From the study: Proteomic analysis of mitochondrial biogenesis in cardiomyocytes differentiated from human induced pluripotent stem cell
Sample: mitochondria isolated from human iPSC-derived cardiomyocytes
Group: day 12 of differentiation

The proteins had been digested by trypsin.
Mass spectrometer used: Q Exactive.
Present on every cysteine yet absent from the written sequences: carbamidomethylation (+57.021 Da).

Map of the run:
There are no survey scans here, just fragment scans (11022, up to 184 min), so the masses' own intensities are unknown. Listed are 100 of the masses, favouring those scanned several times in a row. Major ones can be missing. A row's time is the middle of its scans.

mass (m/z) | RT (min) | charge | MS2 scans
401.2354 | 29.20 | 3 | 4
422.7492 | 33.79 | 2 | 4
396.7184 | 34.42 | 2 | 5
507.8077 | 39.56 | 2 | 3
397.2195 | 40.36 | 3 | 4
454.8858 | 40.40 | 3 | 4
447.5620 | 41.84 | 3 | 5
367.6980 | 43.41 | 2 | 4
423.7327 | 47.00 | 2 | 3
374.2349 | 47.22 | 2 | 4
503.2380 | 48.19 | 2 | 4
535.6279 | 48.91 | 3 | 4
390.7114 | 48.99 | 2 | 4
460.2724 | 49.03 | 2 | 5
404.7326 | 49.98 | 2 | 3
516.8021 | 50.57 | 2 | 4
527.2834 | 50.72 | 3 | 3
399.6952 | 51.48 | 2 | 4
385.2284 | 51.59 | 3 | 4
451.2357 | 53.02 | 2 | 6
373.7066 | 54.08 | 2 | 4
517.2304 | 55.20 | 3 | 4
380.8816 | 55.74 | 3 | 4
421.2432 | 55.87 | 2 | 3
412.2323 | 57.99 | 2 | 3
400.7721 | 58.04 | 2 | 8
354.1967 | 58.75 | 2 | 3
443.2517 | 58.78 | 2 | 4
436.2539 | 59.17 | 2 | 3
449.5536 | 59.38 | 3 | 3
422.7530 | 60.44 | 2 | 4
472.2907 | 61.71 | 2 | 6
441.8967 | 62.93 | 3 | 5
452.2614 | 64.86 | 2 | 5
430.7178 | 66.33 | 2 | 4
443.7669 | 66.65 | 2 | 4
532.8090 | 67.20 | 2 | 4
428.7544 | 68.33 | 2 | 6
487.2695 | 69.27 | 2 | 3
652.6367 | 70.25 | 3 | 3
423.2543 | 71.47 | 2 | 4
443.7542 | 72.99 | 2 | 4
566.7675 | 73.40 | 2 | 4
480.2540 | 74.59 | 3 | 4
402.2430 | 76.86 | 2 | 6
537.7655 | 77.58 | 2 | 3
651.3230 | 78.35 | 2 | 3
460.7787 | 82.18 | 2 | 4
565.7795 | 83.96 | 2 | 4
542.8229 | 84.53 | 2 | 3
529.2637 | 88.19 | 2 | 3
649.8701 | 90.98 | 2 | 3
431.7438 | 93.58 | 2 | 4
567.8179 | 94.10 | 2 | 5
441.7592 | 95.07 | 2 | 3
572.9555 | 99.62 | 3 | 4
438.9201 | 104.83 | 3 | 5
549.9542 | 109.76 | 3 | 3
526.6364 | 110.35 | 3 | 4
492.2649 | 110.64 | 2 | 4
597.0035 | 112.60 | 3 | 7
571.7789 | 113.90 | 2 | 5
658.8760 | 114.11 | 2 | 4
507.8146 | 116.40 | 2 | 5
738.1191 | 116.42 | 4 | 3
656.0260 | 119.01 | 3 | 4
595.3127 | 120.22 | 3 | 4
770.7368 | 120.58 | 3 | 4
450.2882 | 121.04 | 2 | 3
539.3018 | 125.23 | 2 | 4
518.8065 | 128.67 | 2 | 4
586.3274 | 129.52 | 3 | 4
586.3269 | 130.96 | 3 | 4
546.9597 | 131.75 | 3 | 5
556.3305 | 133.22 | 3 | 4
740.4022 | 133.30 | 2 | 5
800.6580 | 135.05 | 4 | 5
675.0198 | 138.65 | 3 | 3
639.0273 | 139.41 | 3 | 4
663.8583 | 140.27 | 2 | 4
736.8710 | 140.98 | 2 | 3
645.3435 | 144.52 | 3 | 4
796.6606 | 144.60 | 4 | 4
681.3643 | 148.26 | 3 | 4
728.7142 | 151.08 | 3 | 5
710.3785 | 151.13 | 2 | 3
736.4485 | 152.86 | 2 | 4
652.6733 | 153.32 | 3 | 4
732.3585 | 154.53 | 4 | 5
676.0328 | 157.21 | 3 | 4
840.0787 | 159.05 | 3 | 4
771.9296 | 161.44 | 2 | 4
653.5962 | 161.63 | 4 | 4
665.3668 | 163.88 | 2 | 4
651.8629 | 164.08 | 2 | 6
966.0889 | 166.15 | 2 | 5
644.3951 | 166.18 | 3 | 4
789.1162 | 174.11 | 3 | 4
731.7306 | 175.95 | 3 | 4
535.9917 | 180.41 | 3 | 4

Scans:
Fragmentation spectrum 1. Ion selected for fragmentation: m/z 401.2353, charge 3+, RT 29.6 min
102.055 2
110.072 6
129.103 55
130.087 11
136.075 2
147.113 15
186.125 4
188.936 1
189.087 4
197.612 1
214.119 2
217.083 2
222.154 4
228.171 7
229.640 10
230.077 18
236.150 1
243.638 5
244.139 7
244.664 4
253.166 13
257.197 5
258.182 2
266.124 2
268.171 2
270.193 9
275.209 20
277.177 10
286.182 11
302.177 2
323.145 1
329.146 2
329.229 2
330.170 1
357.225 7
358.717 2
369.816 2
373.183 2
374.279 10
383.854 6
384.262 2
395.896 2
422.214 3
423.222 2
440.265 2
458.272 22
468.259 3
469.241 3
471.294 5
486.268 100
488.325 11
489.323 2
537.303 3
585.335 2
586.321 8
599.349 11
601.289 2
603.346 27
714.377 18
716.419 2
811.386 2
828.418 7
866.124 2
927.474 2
Peak identities: 147.113 y(1); 275.209 y(2); 374.279 y(3); 488.325 y(4); 244.664 y(4)^2; 603.346 y(5); 302.177 y(5)^2; 358.717 y(6)^2; 270.193 b(2); 357.225 b(3); 486.268 b(4); 243.638 b(4)^2; 599.349 b(5); 714.377 b(6); 828.418 b(7); 129.103 y(1)-H2O; 130.087 y(1)-NH3; 257.197 y(2)-H2O; 258.182 y(2)-NH3; 471.294 y(4)-NH3; 236.150 y(4)-NH3^2; 585.335 y(5)-H2O; 586.321 y(5)-NH3; 253.166 b(2)-NH3; 468.259 b(4)-H2O; 469.241 b(4)-NH3; 811.386 b(7)-NH3; 329.229 a(3); 458.272 a(4); 186.125 internal NV-CO; 189.087 internal SE-CO; 214.119 internal NV; 217.083 internal SE; 228.171 internal VK; 230.077 internal DN; 244.139 internal RS; 329.146 internal DNV; 373.183 internal RSE; 102.055 imm E
Candidates, best first:
- LRSEIDNVKK	confident, 99%

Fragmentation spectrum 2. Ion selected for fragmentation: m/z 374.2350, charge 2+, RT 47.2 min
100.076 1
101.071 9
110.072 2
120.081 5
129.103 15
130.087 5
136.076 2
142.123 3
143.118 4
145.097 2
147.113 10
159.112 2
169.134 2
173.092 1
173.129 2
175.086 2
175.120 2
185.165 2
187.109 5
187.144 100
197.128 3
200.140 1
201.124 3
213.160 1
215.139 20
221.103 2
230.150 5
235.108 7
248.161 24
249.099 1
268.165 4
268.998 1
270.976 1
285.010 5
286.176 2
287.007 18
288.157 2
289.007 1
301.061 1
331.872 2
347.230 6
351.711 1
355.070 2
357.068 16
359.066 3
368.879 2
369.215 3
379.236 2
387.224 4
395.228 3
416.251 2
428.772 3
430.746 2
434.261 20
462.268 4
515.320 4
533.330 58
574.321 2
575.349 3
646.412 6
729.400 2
Peak identities: 147.113 y(1); 248.161 y(2); 347.230 y(3); 434.261 y(4); 533.330 y(5); 646.412 y(6); 215.139 b(2); 129.103 y(1)-H2O; 130.087 y(1)-NH3; 230.150 y(2)-H2O; 416.251 y(4)-H2O; 515.320 y(5)-H2O; 197.128 b(2)-H2O; 187.144 a(2); 159.112 internal VS-CO; 173.129 internal VT-CO; 185.165 internal LV-CO; 187.109 internal VS; 201.124 internal VT; 213.160 internal LV; 268.165 internal VSV-H2O; 286.176 internal VSV; 288.157 internal SVT; 387.224 internal VSVT
Candidates, best first:
- TLVSVTK	confident, 99%

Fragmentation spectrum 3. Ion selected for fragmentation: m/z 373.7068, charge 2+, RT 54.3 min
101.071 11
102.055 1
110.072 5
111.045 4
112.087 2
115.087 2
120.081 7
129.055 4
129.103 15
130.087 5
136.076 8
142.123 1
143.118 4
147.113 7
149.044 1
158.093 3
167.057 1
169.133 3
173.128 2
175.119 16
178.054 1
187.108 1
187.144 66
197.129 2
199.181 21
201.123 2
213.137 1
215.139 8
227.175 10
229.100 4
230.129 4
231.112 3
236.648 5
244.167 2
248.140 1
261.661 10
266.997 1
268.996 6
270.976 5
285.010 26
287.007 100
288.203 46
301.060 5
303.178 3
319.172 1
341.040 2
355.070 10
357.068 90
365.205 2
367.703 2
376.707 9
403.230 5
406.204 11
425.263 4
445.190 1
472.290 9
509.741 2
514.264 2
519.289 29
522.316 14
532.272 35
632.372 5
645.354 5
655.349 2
Peak identities: 147.113 y(1); 244.167 y(2); 532.272 y(5); 645.354 y(6); 215.139 b(2); 129.103 y(1)-H2O; 130.087 y(1)-NH3; 514.264 y(5)-H2O; 197.129 b(2)-H2O; 187.144 a(2)
Candidates, best first:
- TLSNSPK	probable, 85%

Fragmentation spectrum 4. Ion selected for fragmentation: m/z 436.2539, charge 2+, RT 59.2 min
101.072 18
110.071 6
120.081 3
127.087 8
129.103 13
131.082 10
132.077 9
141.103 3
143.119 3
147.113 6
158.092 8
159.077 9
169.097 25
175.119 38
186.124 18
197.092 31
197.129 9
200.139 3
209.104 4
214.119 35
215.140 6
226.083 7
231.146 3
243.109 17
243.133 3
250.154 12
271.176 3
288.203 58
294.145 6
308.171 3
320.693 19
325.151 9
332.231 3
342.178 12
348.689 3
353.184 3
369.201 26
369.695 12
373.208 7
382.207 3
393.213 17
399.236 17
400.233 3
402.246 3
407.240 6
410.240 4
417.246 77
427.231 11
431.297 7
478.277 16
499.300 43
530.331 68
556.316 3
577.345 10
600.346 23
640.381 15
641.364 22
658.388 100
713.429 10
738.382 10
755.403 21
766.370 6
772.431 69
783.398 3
Peak identities: 175.119 y(1); 288.203 y(2); 402.246 y(4); 499.300 y(5); 250.154 y(5)^2; 600.346 y(6); 713.429 y(7); 159.077 b(2); 373.208 b(4); 158.092 y(1)-NH3; 271.176 y(2)-NH3; 131.082 a(2)
Candidates, best first:
- SAITPGGLR	probable, 95%

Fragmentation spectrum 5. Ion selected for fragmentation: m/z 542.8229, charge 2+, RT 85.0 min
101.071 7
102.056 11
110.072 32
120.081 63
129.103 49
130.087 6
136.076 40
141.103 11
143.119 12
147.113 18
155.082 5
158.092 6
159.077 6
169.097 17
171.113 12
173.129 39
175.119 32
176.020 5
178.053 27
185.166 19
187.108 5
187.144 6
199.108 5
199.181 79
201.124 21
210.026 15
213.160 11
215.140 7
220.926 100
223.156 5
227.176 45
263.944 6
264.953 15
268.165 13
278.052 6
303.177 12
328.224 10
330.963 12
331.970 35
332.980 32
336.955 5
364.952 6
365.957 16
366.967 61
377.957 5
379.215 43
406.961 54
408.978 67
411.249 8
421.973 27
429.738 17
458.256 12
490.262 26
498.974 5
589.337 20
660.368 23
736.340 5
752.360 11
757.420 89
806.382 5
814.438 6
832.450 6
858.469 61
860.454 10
Peak identities: 175.119 y(1); 490.262 y(4); 589.337 y(5); 660.368 y(6); 757.420 y(7); 379.215 y(7)^2; 858.469 y(8); 429.738 y(8)^2; 227.176 b(2); 328.224 b(3); 158.092 y(1)-NH3; 199.181 a(2); 268.165 internal PAV; 102.056 imm E
Candidates, best first:
- LITPAVVSER	confident, 99%

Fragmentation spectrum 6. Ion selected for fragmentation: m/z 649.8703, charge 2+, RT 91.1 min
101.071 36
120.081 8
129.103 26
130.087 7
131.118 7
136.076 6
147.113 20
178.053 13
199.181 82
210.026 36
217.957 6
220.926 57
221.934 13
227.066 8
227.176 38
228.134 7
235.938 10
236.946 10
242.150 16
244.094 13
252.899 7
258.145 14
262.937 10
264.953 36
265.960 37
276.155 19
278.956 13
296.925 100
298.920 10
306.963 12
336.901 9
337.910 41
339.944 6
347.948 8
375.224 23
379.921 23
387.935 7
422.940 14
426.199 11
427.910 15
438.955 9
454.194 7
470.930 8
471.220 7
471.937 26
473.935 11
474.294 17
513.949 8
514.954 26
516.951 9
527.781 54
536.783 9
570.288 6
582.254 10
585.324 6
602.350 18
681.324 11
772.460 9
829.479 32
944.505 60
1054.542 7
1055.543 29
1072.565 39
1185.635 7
Peak identities: 147.113 y(1); 276.155 y(2); 375.224 y(3); 474.294 y(4); 602.350 y(5); 772.460 y(7); 829.479 y(8); 944.505 y(9); 1072.565 y(10); 536.783 y(10)^2; 227.176 b(2); 129.103 y(1)-H2O; 130.087 y(1)-NH3; 258.145 y(2)-H2O; 585.324 y(5)-NH3; 1055.543 y(10)-NH3; 527.781 y(10)-H2O^2; 199.181 a(2); 228.134 internal GGL; 101.071 imm Q
Candidates, best first:
- ILQDGGLQVVEK	confident, 99%

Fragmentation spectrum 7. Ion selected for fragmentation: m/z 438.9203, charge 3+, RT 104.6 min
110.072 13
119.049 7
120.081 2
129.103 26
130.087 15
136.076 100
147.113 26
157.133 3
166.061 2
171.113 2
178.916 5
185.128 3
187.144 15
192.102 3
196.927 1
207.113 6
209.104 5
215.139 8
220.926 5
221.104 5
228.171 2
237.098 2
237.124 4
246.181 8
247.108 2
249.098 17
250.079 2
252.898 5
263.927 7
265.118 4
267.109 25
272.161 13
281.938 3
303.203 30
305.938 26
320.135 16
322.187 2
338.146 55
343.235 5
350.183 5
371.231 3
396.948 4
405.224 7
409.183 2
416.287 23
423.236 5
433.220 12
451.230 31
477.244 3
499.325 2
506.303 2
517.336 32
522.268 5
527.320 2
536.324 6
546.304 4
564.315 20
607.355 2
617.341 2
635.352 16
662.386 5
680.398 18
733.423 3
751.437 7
Peak identities: 147.113 y(1); 246.181 y(2); 303.203 y(3); 416.287 y(4); 517.336 y(5); 680.398 y(6); 751.437 y(7); 267.109 b(2); 338.146 b(3); 451.230 b(4); 564.315 b(5); 635.352 b(6); 129.103 y(1)-H2O; 130.087 y(1)-NH3; 228.171 y(2)-H2O; 499.325 y(5)-H2O; 662.386 y(6)-H2O; 733.423 y(7)-H2O; 249.098 b(2)-H2O; 320.135 b(3)-H2O; 433.220 b(4)-H2O; 546.304 b(5)-H2O; 617.341 b(6)-H2O; 423.236 a(4); 536.324 a(5); 607.355 a(6); 157.133 internal AL-CO; 171.113 internal LG; 185.128 internal AL; 187.144 internal TL-CO; 209.104 internal HA; 215.139 internal TL; 237.124 internal YT-CO; 247.108 internal YT-H2O; 265.118 internal YT; 272.161 internal TLG; 322.187 internal HAL; 371.231 internal TLGV; 110.072 imm H; 136.076 imm Y
Candidates, best first:
- EHALLAYTLGVK	confident, 99%

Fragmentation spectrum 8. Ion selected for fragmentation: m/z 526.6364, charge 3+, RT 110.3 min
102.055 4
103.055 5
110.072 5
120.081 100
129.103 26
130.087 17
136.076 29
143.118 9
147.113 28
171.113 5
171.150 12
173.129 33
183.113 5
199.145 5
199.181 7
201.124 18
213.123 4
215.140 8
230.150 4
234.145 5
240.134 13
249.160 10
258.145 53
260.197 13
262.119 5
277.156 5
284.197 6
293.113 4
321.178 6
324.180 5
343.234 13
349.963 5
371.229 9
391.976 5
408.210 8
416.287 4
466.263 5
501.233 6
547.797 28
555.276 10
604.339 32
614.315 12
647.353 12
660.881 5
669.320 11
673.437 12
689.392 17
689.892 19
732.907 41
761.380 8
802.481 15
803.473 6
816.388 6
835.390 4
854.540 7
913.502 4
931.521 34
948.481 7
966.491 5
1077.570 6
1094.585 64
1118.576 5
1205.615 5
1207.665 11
Peak identities: 147.113 y(1); 260.197 y(2); 416.287 y(4); 673.437 y(6); 802.481 y(7); 931.521 y(8); 466.263 y(8)^2; 1094.585 y(9); 547.797 y(9)^2; 1207.665 y(10); 604.339 y(10)^2; 660.881 y(11)^2; 689.392 y(12)^2; 732.907 y(13)^2; 201.124 b(2); 258.145 b(3); 371.229 b(4); 129.103 y(1)-H2O; 130.087 y(1)-NH3; 183.113 b(2)-H2O; 240.134 b(3)-H2O; 173.129 a(2); 230.150 a(3); 343.234 a(4); 143.118 internal GL-CO; 171.113 internal GL; 249.160 internal IY-CO; 277.156 internal IY; 284.197 internal GLI; 293.113 internal YE; 102.055 imm E; 136.076 imm Y; 689.892 y(12)^2 isotope
Candidates, best first:
- ISGLIYEETRGVLK	confident, 99%

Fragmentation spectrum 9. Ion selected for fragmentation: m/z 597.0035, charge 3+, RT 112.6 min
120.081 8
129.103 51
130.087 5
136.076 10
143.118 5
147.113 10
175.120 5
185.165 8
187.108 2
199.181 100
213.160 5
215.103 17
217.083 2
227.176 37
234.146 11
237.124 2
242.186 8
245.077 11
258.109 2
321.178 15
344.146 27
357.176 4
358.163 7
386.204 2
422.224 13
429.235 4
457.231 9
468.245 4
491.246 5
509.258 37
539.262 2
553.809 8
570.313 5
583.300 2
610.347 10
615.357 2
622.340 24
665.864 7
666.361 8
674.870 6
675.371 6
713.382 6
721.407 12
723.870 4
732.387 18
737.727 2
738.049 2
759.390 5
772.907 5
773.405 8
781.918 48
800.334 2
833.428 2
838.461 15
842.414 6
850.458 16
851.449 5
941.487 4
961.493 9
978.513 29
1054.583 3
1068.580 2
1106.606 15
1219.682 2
Peak identities: 147.113 y(1); 234.146 y(2); 321.178 y(3); 422.224 y(4); 509.258 y(5); 622.340 y(6); 721.407 y(7); 850.458 y(8); 978.513 y(9); 1106.606 y(10); 553.809 y(10)^2; 1219.682 y(11); 610.347 y(11)^2; 674.870 y(12)^2; 732.387 y(13)^2; 781.918 y(14)^2; 838.461 y(15)^2; 227.176 b(2); 570.313 b(5); 129.103 y(1)-H2O; 130.087 y(1)-NH3; 491.246 y(5)-H2O; 833.428 y(8)-NH3; 961.493 y(9)-NH3; 665.864 y(12)-H2O^2; 666.361 y(12)-NH3^2; 723.870 y(13)-NH3^2; 772.907 y(14)-H2O^2; 773.405 y(14)-NH3^2; 199.181 a(2); 185.165 internal IV-CO; 187.108 internal VD-CO; 213.160 internal IV; 215.103 internal VD; 217.083 internal DE-CO; 242.186 internal LK; 245.077 internal DE; 258.109 internal QE; 344.146 internal VDE; 357.176 internal QEV; 358.163 internal DEL; 386.204 internal KQE; 429.235 internal EVIS; 457.231 internal IVDE; 675.371 y(12)^2 isotope
Candidates, best first:
- IIVDELKQEVISTSSK	confident, 99%

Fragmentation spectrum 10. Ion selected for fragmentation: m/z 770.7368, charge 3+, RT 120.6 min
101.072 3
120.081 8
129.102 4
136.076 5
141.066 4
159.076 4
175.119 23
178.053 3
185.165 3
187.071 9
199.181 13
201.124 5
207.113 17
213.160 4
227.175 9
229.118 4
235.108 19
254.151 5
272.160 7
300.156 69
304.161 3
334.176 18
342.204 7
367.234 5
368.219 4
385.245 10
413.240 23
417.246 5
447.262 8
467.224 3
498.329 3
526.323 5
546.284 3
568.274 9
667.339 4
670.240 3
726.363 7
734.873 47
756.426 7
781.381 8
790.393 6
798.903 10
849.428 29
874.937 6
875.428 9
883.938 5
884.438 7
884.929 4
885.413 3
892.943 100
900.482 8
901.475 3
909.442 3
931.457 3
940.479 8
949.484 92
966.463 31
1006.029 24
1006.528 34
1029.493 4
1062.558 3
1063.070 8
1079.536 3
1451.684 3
Peak identities: 175.119 y(1); 304.161 y(2); 417.246 y(3); 546.284 y(4); 756.426 y(6); 900.482 y(8); 734.873 y(13)^2; 798.903 y(14)^2; 849.428 y(15)^2; 892.943 y(16)^2; 949.484 y(17)^2; 1006.029 y(18)^2; 187.071 b(2); 300.156 b(3); 413.240 b(4); 526.323 b(5); 726.363 y(13)-NH3^2; 790.393 y(14)-NH3^2; 883.938 y(16)-H2O^2; 940.479 y(17)-H2O^2; 159.076 a(2); 272.160 a(3); 385.245 a(4); 498.329 a(5); 199.181 internal LL-CO; 201.124 internal LS; 227.175 internal LL; 229.118 internal DL; 342.204 internal DLL; 101.072 imm Q; 884.438 y(16)-H2O^2 isotope; 1006.528 y(18)^2 isotope
Candidates, best first:
- ADLLLSTQPGREEGSPLELER	confident, 99%

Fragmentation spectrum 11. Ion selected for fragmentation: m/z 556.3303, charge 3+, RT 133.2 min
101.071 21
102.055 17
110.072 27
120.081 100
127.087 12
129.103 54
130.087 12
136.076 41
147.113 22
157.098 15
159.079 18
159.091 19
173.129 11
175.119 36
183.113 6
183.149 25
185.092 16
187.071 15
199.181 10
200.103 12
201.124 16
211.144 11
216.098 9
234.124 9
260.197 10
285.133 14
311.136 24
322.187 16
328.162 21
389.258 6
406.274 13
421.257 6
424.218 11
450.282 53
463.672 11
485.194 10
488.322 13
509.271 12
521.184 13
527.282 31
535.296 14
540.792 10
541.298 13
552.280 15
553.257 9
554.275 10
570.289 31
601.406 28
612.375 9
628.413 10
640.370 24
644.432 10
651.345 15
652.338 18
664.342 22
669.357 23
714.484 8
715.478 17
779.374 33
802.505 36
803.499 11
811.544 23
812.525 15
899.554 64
Peak identities: 147.113 y(1); 260.197 y(2); 644.432 y(6); 715.478 y(7); 802.505 y(8); 899.554 y(9); 450.282 y(9)^2; 200.103 b(2); 328.162 b(3); 570.289 b(5); 669.357 b(6); 129.103 y(1)-H2O; 130.087 y(1)-NH3; 311.136 b(3)-NH3; 424.218 b(4)-NH3; 552.280 b(5)-H2O; 553.257 b(5)-NH3; 651.345 b(6)-H2O; 101.071 a(1); 527.282 internal PSASAL; 102.055 imm E
Candidates, best first:
- QAQIEVVPSASALIIK	confident, 99%

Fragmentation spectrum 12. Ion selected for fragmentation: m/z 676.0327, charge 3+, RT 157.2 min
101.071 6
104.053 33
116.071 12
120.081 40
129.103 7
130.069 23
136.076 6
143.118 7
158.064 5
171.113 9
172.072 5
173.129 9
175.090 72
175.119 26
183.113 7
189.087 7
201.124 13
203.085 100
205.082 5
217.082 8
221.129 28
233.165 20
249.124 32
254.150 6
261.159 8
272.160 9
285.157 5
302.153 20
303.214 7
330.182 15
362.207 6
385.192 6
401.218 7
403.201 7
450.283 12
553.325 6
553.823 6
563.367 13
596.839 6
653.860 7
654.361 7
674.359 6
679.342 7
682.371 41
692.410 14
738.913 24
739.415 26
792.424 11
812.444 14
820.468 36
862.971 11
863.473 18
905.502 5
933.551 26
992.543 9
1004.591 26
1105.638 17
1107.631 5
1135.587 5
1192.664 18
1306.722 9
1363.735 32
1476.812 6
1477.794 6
Peak identities: 175.119 y(1); 303.214 y(2); 450.283 y(3); 563.367 y(4); 692.410 y(5); 820.468 y(6); 933.551 y(7); 1004.591 y(8); 1105.638 y(9); 553.325 y(9)^2; 1192.664 y(10); 596.839 y(10)^2; 1306.722 y(11); 653.860 y(11)^2; 1363.735 y(12); 682.371 y(12)^2; 1476.812 y(13); 738.913 y(13)^2; 812.444 y(14)^2; 862.971 y(15)^2; 203.085 b(2); 302.153 b(3); 403.201 b(4); 385.192 b(4)-H2O; 175.090 a(2); 143.118 internal AV-CO; 171.113 internal AV; 172.072 internal GN; 173.129 internal VT-CO; 183.113 internal VT-H2O; 189.087 internal ST; 201.124 internal VT; 221.129 internal TF-CO; 233.165 internal FI-CO; 249.124 internal TF; 254.150 internal AVT-H2O; 261.159 internal FI; 272.160 internal AVT; 285.157 internal IGN; 362.207 internal TFI; 101.071 imm Q; 104.053 imm M; 120.081 imm F; 553.823 y(9)^2 isotope; 654.361 y(11)^2 isotope; 739.415 y(13)^2 isotope; 863.473 y(15)^2 isotope
Candidates, best first:
- MAVTFIGNSTAIQELFKR	confident, 99%

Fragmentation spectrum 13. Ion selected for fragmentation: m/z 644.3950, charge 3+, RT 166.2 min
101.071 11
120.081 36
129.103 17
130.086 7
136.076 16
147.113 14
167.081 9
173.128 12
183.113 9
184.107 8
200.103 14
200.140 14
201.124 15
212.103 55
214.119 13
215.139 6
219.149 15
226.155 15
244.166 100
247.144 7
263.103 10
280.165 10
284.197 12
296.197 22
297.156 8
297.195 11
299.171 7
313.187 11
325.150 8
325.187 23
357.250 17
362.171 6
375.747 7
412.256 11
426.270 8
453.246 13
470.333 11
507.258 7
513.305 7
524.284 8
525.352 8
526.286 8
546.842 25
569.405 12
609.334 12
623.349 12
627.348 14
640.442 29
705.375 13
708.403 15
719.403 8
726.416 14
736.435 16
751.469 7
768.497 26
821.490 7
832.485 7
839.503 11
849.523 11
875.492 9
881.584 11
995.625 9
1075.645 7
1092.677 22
Peak identities: 147.113 y(1); 244.166 y(2); 357.250 y(3); 470.333 y(4); 569.405 y(5); 640.442 y(6); 768.497 y(7); 881.584 y(8); 995.625 y(9); 1092.677 y(10); 546.842 y(10)^2; 201.124 b(2); 513.305 b(5); 627.348 b(7); 726.416 b(8); 839.503 b(9); 129.103 y(1)-H2O; 130.086 y(1)-NH3; 226.155 y(2)-H2O; 751.469 y(7)-NH3; 1075.645 y(10)-NH3; 183.113 b(2)-H2O; 296.197 b(3)-H2O; 609.334 b(7)-H2O; 708.403 b(8)-H2O; 821.490 b(9)-H2O; 173.128 a(2); 184.107 internal PN-CO; 200.103 internal AQ; 212.103 internal PN; 214.119 internal GGV; 215.139 internal TI; 284.197 internal AVL; 299.171 internal QAV; 313.187 internal IAQ; 325.187 internal LPN; 412.256 internal IQAV; 453.246 internal PNIQ; 524.284 internal PNIQA; 623.349 internal PNIQAV; 101.071 imm Q
Candidates, best first:
- VTIAQGGVLPNIQAVLLPK	confident, 99%

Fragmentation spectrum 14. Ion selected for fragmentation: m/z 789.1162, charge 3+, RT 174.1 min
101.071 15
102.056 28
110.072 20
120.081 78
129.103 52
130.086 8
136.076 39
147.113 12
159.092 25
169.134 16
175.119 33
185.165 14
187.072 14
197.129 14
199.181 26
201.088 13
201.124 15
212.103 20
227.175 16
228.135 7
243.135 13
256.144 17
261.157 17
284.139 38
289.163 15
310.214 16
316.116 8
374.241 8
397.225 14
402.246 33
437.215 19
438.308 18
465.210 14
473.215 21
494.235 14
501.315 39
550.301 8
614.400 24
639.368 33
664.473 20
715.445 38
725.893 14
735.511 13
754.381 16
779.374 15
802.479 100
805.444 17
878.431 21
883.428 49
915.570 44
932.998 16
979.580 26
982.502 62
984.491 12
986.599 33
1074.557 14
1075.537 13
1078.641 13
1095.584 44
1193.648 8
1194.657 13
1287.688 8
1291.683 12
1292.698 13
Peak identities: 175.119 y(1); 289.163 y(2); 402.246 y(3); 501.315 y(4); 614.400 y(5); 715.445 y(6); 802.479 y(7); 915.570 y(8); 986.599 y(9); 1287.688 y(12); 438.308 b(4); 664.473 b(6); 735.511 b(7); 979.580 b(9); 1078.641 b(10); 725.893 b(14)^2; 310.214 internal PLV; 316.116 internal AED; 102.056 imm E
Candidates, best first:
- KPLVIIAEDVDGEALSTLVLNR	confident, 99%

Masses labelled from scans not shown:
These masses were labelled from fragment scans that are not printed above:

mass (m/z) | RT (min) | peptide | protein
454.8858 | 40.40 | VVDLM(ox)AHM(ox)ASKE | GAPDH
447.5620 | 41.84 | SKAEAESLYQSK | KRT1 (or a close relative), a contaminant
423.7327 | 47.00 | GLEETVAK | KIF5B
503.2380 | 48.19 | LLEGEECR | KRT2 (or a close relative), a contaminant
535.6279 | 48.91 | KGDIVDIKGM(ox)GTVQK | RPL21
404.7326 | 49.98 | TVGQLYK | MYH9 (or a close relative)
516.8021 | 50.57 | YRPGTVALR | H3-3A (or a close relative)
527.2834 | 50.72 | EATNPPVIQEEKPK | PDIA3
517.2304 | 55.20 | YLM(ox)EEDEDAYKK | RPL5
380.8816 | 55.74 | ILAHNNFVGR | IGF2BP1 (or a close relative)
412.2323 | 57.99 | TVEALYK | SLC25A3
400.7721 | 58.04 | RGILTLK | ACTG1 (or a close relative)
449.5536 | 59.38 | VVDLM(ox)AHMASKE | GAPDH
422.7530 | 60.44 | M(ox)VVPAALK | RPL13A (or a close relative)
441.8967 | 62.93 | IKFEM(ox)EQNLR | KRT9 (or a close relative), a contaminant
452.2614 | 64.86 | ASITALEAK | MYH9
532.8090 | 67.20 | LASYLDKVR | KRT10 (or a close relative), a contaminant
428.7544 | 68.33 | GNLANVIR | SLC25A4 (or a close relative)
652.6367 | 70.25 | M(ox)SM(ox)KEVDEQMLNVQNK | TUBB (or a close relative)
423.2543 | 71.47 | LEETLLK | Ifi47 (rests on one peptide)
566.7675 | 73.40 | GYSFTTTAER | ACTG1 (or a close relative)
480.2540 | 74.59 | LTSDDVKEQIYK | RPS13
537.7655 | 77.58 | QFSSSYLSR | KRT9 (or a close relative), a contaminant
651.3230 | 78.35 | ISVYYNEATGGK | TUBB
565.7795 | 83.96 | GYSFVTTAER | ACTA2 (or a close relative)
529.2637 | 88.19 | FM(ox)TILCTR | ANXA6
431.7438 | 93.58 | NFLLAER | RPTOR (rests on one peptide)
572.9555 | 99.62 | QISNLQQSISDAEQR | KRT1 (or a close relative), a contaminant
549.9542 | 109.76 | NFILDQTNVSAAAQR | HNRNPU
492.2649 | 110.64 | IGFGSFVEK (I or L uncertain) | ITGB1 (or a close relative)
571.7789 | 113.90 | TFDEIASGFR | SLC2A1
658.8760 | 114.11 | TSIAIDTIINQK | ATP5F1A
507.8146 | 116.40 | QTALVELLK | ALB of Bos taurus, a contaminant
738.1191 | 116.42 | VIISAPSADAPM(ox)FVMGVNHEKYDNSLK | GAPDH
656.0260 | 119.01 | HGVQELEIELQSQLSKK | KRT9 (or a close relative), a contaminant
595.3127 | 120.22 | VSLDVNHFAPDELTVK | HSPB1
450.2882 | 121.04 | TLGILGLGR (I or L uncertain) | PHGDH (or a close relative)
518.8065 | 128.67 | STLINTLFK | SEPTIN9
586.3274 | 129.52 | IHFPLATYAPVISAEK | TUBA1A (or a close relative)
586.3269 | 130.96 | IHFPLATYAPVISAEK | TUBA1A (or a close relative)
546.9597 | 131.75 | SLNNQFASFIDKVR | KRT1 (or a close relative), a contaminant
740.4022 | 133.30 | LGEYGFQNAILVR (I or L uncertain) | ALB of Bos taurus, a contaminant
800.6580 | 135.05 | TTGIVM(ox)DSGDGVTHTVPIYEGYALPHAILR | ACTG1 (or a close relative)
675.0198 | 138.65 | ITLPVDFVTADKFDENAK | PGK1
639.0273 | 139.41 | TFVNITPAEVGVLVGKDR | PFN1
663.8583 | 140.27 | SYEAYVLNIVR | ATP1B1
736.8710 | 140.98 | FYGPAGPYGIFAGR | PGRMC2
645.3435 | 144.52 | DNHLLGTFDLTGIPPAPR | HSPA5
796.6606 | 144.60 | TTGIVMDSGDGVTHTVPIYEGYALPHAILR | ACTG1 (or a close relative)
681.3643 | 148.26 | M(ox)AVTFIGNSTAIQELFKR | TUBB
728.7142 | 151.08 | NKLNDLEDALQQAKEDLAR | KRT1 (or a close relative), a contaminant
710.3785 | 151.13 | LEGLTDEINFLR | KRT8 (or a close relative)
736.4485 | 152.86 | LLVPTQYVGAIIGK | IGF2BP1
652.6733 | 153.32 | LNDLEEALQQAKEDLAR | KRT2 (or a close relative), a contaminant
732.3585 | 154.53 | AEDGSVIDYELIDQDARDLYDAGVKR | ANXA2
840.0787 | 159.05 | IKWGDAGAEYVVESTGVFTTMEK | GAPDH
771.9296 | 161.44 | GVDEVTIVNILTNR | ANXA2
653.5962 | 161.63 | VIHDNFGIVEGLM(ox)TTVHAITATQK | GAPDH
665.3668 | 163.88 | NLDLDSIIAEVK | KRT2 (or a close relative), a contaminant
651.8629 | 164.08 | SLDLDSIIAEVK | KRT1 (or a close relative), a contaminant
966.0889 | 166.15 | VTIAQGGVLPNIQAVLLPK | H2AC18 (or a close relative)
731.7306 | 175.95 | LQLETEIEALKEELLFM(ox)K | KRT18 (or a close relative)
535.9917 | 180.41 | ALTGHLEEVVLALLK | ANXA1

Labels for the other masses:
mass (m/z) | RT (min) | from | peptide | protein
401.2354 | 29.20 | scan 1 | LRSEIDNVKK | KRT1 (or a close relative), a contaminant
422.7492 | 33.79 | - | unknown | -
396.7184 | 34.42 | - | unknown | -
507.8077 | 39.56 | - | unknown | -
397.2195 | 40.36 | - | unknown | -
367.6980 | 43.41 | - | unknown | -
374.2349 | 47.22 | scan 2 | TLVSVTK | HSP90AA1 (or a close relative)
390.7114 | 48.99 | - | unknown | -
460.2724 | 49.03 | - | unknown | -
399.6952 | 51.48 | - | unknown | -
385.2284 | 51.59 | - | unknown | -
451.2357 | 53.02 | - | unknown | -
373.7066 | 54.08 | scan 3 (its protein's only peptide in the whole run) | TLSNSPK | Cenpk (rests on one peptide)
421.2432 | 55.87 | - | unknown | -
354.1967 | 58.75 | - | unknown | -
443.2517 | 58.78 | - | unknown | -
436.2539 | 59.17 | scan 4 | SAITPGGLR | SHMT2
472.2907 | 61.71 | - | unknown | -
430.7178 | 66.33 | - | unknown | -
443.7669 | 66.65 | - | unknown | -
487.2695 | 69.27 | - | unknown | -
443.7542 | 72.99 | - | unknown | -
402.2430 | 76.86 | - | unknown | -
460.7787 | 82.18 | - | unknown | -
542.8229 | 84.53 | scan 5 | LITPAVVSER | RPS25
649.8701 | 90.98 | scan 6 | ILQDGGLQVVEK | PHGDH
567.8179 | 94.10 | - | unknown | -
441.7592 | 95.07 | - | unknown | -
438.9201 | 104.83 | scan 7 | EHALLAYTLGVK | EEF1A1 (or a close relative)
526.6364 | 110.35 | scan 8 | ISGLIYEETRGVLK | H4C1
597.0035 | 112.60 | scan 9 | IIVDELKQEVISTSSK | RACK1
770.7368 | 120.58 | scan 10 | ADLLLSTQPGREEGSPLELER | SLC3A2
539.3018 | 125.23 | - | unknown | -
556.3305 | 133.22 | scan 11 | QAQIEVVPSASALIIK | RPL12
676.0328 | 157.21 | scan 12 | MAVTFIGNSTAIQELFKR | TUBB
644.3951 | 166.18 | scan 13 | VTIAQGGVLPNIQAVLLPK | H2AC18 (or a close relative)
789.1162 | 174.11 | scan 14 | KPLVIIAEDVDGEALSTLVLNR | HSPD1

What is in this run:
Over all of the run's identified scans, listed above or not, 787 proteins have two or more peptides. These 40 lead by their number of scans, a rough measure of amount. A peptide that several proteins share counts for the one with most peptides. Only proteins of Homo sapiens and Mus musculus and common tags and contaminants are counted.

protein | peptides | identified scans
Keratin, type II cytoskeletal 1 (KRT1, P04264), a common contaminant | 43 | 187
Tubulin beta chain (TUBB, P07437) | 30 | 155
Actin, cytoplasmic 2 (ACTG1, P63261) (or a close relative) | 24 | 121
Myosin-9 (MYH9, P35579) | 79 | 120
Neuroblast differentiation-associated protein AHNAK (AHNAK, Q09666) | 90 | 115
Keratin, type I cytoskeletal 10 (KRT10, P13645), a common contaminant | 36 | 96
Keratin, type I cytoskeletal 9 (KRT9, P35527), a common contaminant | 34 | 79
Annexin A2 (ANXA2, P07355) | 31 | 73
Glyceraldehyde-3-phosphate dehydrogenase (GAPDH, P04406) | 19 | 73
Keratin, type II cytoskeletal 2 epidermal (KRT2, P35908), a common contaminant | 35 | 70
Keratin, type II cytoskeletal 8 (KRT8, P05787) | 34 | 67
Endoplasmic reticulum chaperone BiP (HSPA5, P11021) | 30 | 62
Filamin-C (FLNC, Q14315) | 51 | 61
Annexin A6 (ANXA6, P08133) | 43 | 60
Tubulin alpha-1A chain (TUBA1A, Q71U36) (or a close relative) | 19 | 59
Myosin-10 (MYH10, P35580) | 44 | 58
Endoplasmin (HSP90B1, P14625) | 34 | 51
Histone H4 (H4C1, P62805) | 12 | 50
Clathrin heavy chain 1 (CLTC, Q00610) | 38 | 49
Elongation factor 1-alpha 1 (EEF1A1, P68104) (or a close relative) | 20 | 49
Keratin, type I cytoskeletal 18 (KRT18, P05783) | 25 | 47
Cytoplasmic dynein 1 heavy chain 1 (DYNC1H1, Q14204) | 39 | 41
Annexin A1 (ANXA1, P04083) | 23 | 41
Sodium/potassium-transporting ATPase subunit alpha-1 (ATP1A1, P05023) | 29 | 40
Fibronectin (FN1, P02751) | 30 | 39
Pyruvate kinase PKM (PKM, P14618) | 26 | 39
Keratin, type I cytoskeletal 19 (KRT19, P08727) | 19 | 35
Serpin H1 (SERPINH1, P50454) | 18 | 34
ATP synthase F(1) complex subunit beta, mitochondrial (ATP5F1B, P06576) | 15 | 34
Myosin-7 (MYH7, P12883) (or a close relative) | 25 | 33
Protein disulfide-isomerase A3 (PDIA3, P30101) | 24 | 33
ATP synthase F(1) complex subunit alpha, mitochondrial (ATP5F1A, P25705) | 22 | 33
Heat shock cognate 71 kDa protein (HSPA8, P11142) | 21 | 33
60 kDa heat shock protein, mitochondrial (HSPD1, P10809) | 20 | 33
Heterogeneous nuclear ribonucleoprotein U (HNRNPU, Q00839) | 19 | 33
Fructose-bisphosphate aldolase A (ALDOA, P04075) | 16 | 33
DNA-dependent protein kinase catalytic subunit (PRKDC, P78527) | 29 | 32
Heat shock protein HSP 90-beta (HSP90AB1, P08238) | 18 | 32
Elongation factor 2 (EEF2, P13639) | 27 | 31
Keratin, type I cytoskeletal 14 (KRT14, P02533), a common contaminant | 19 | 31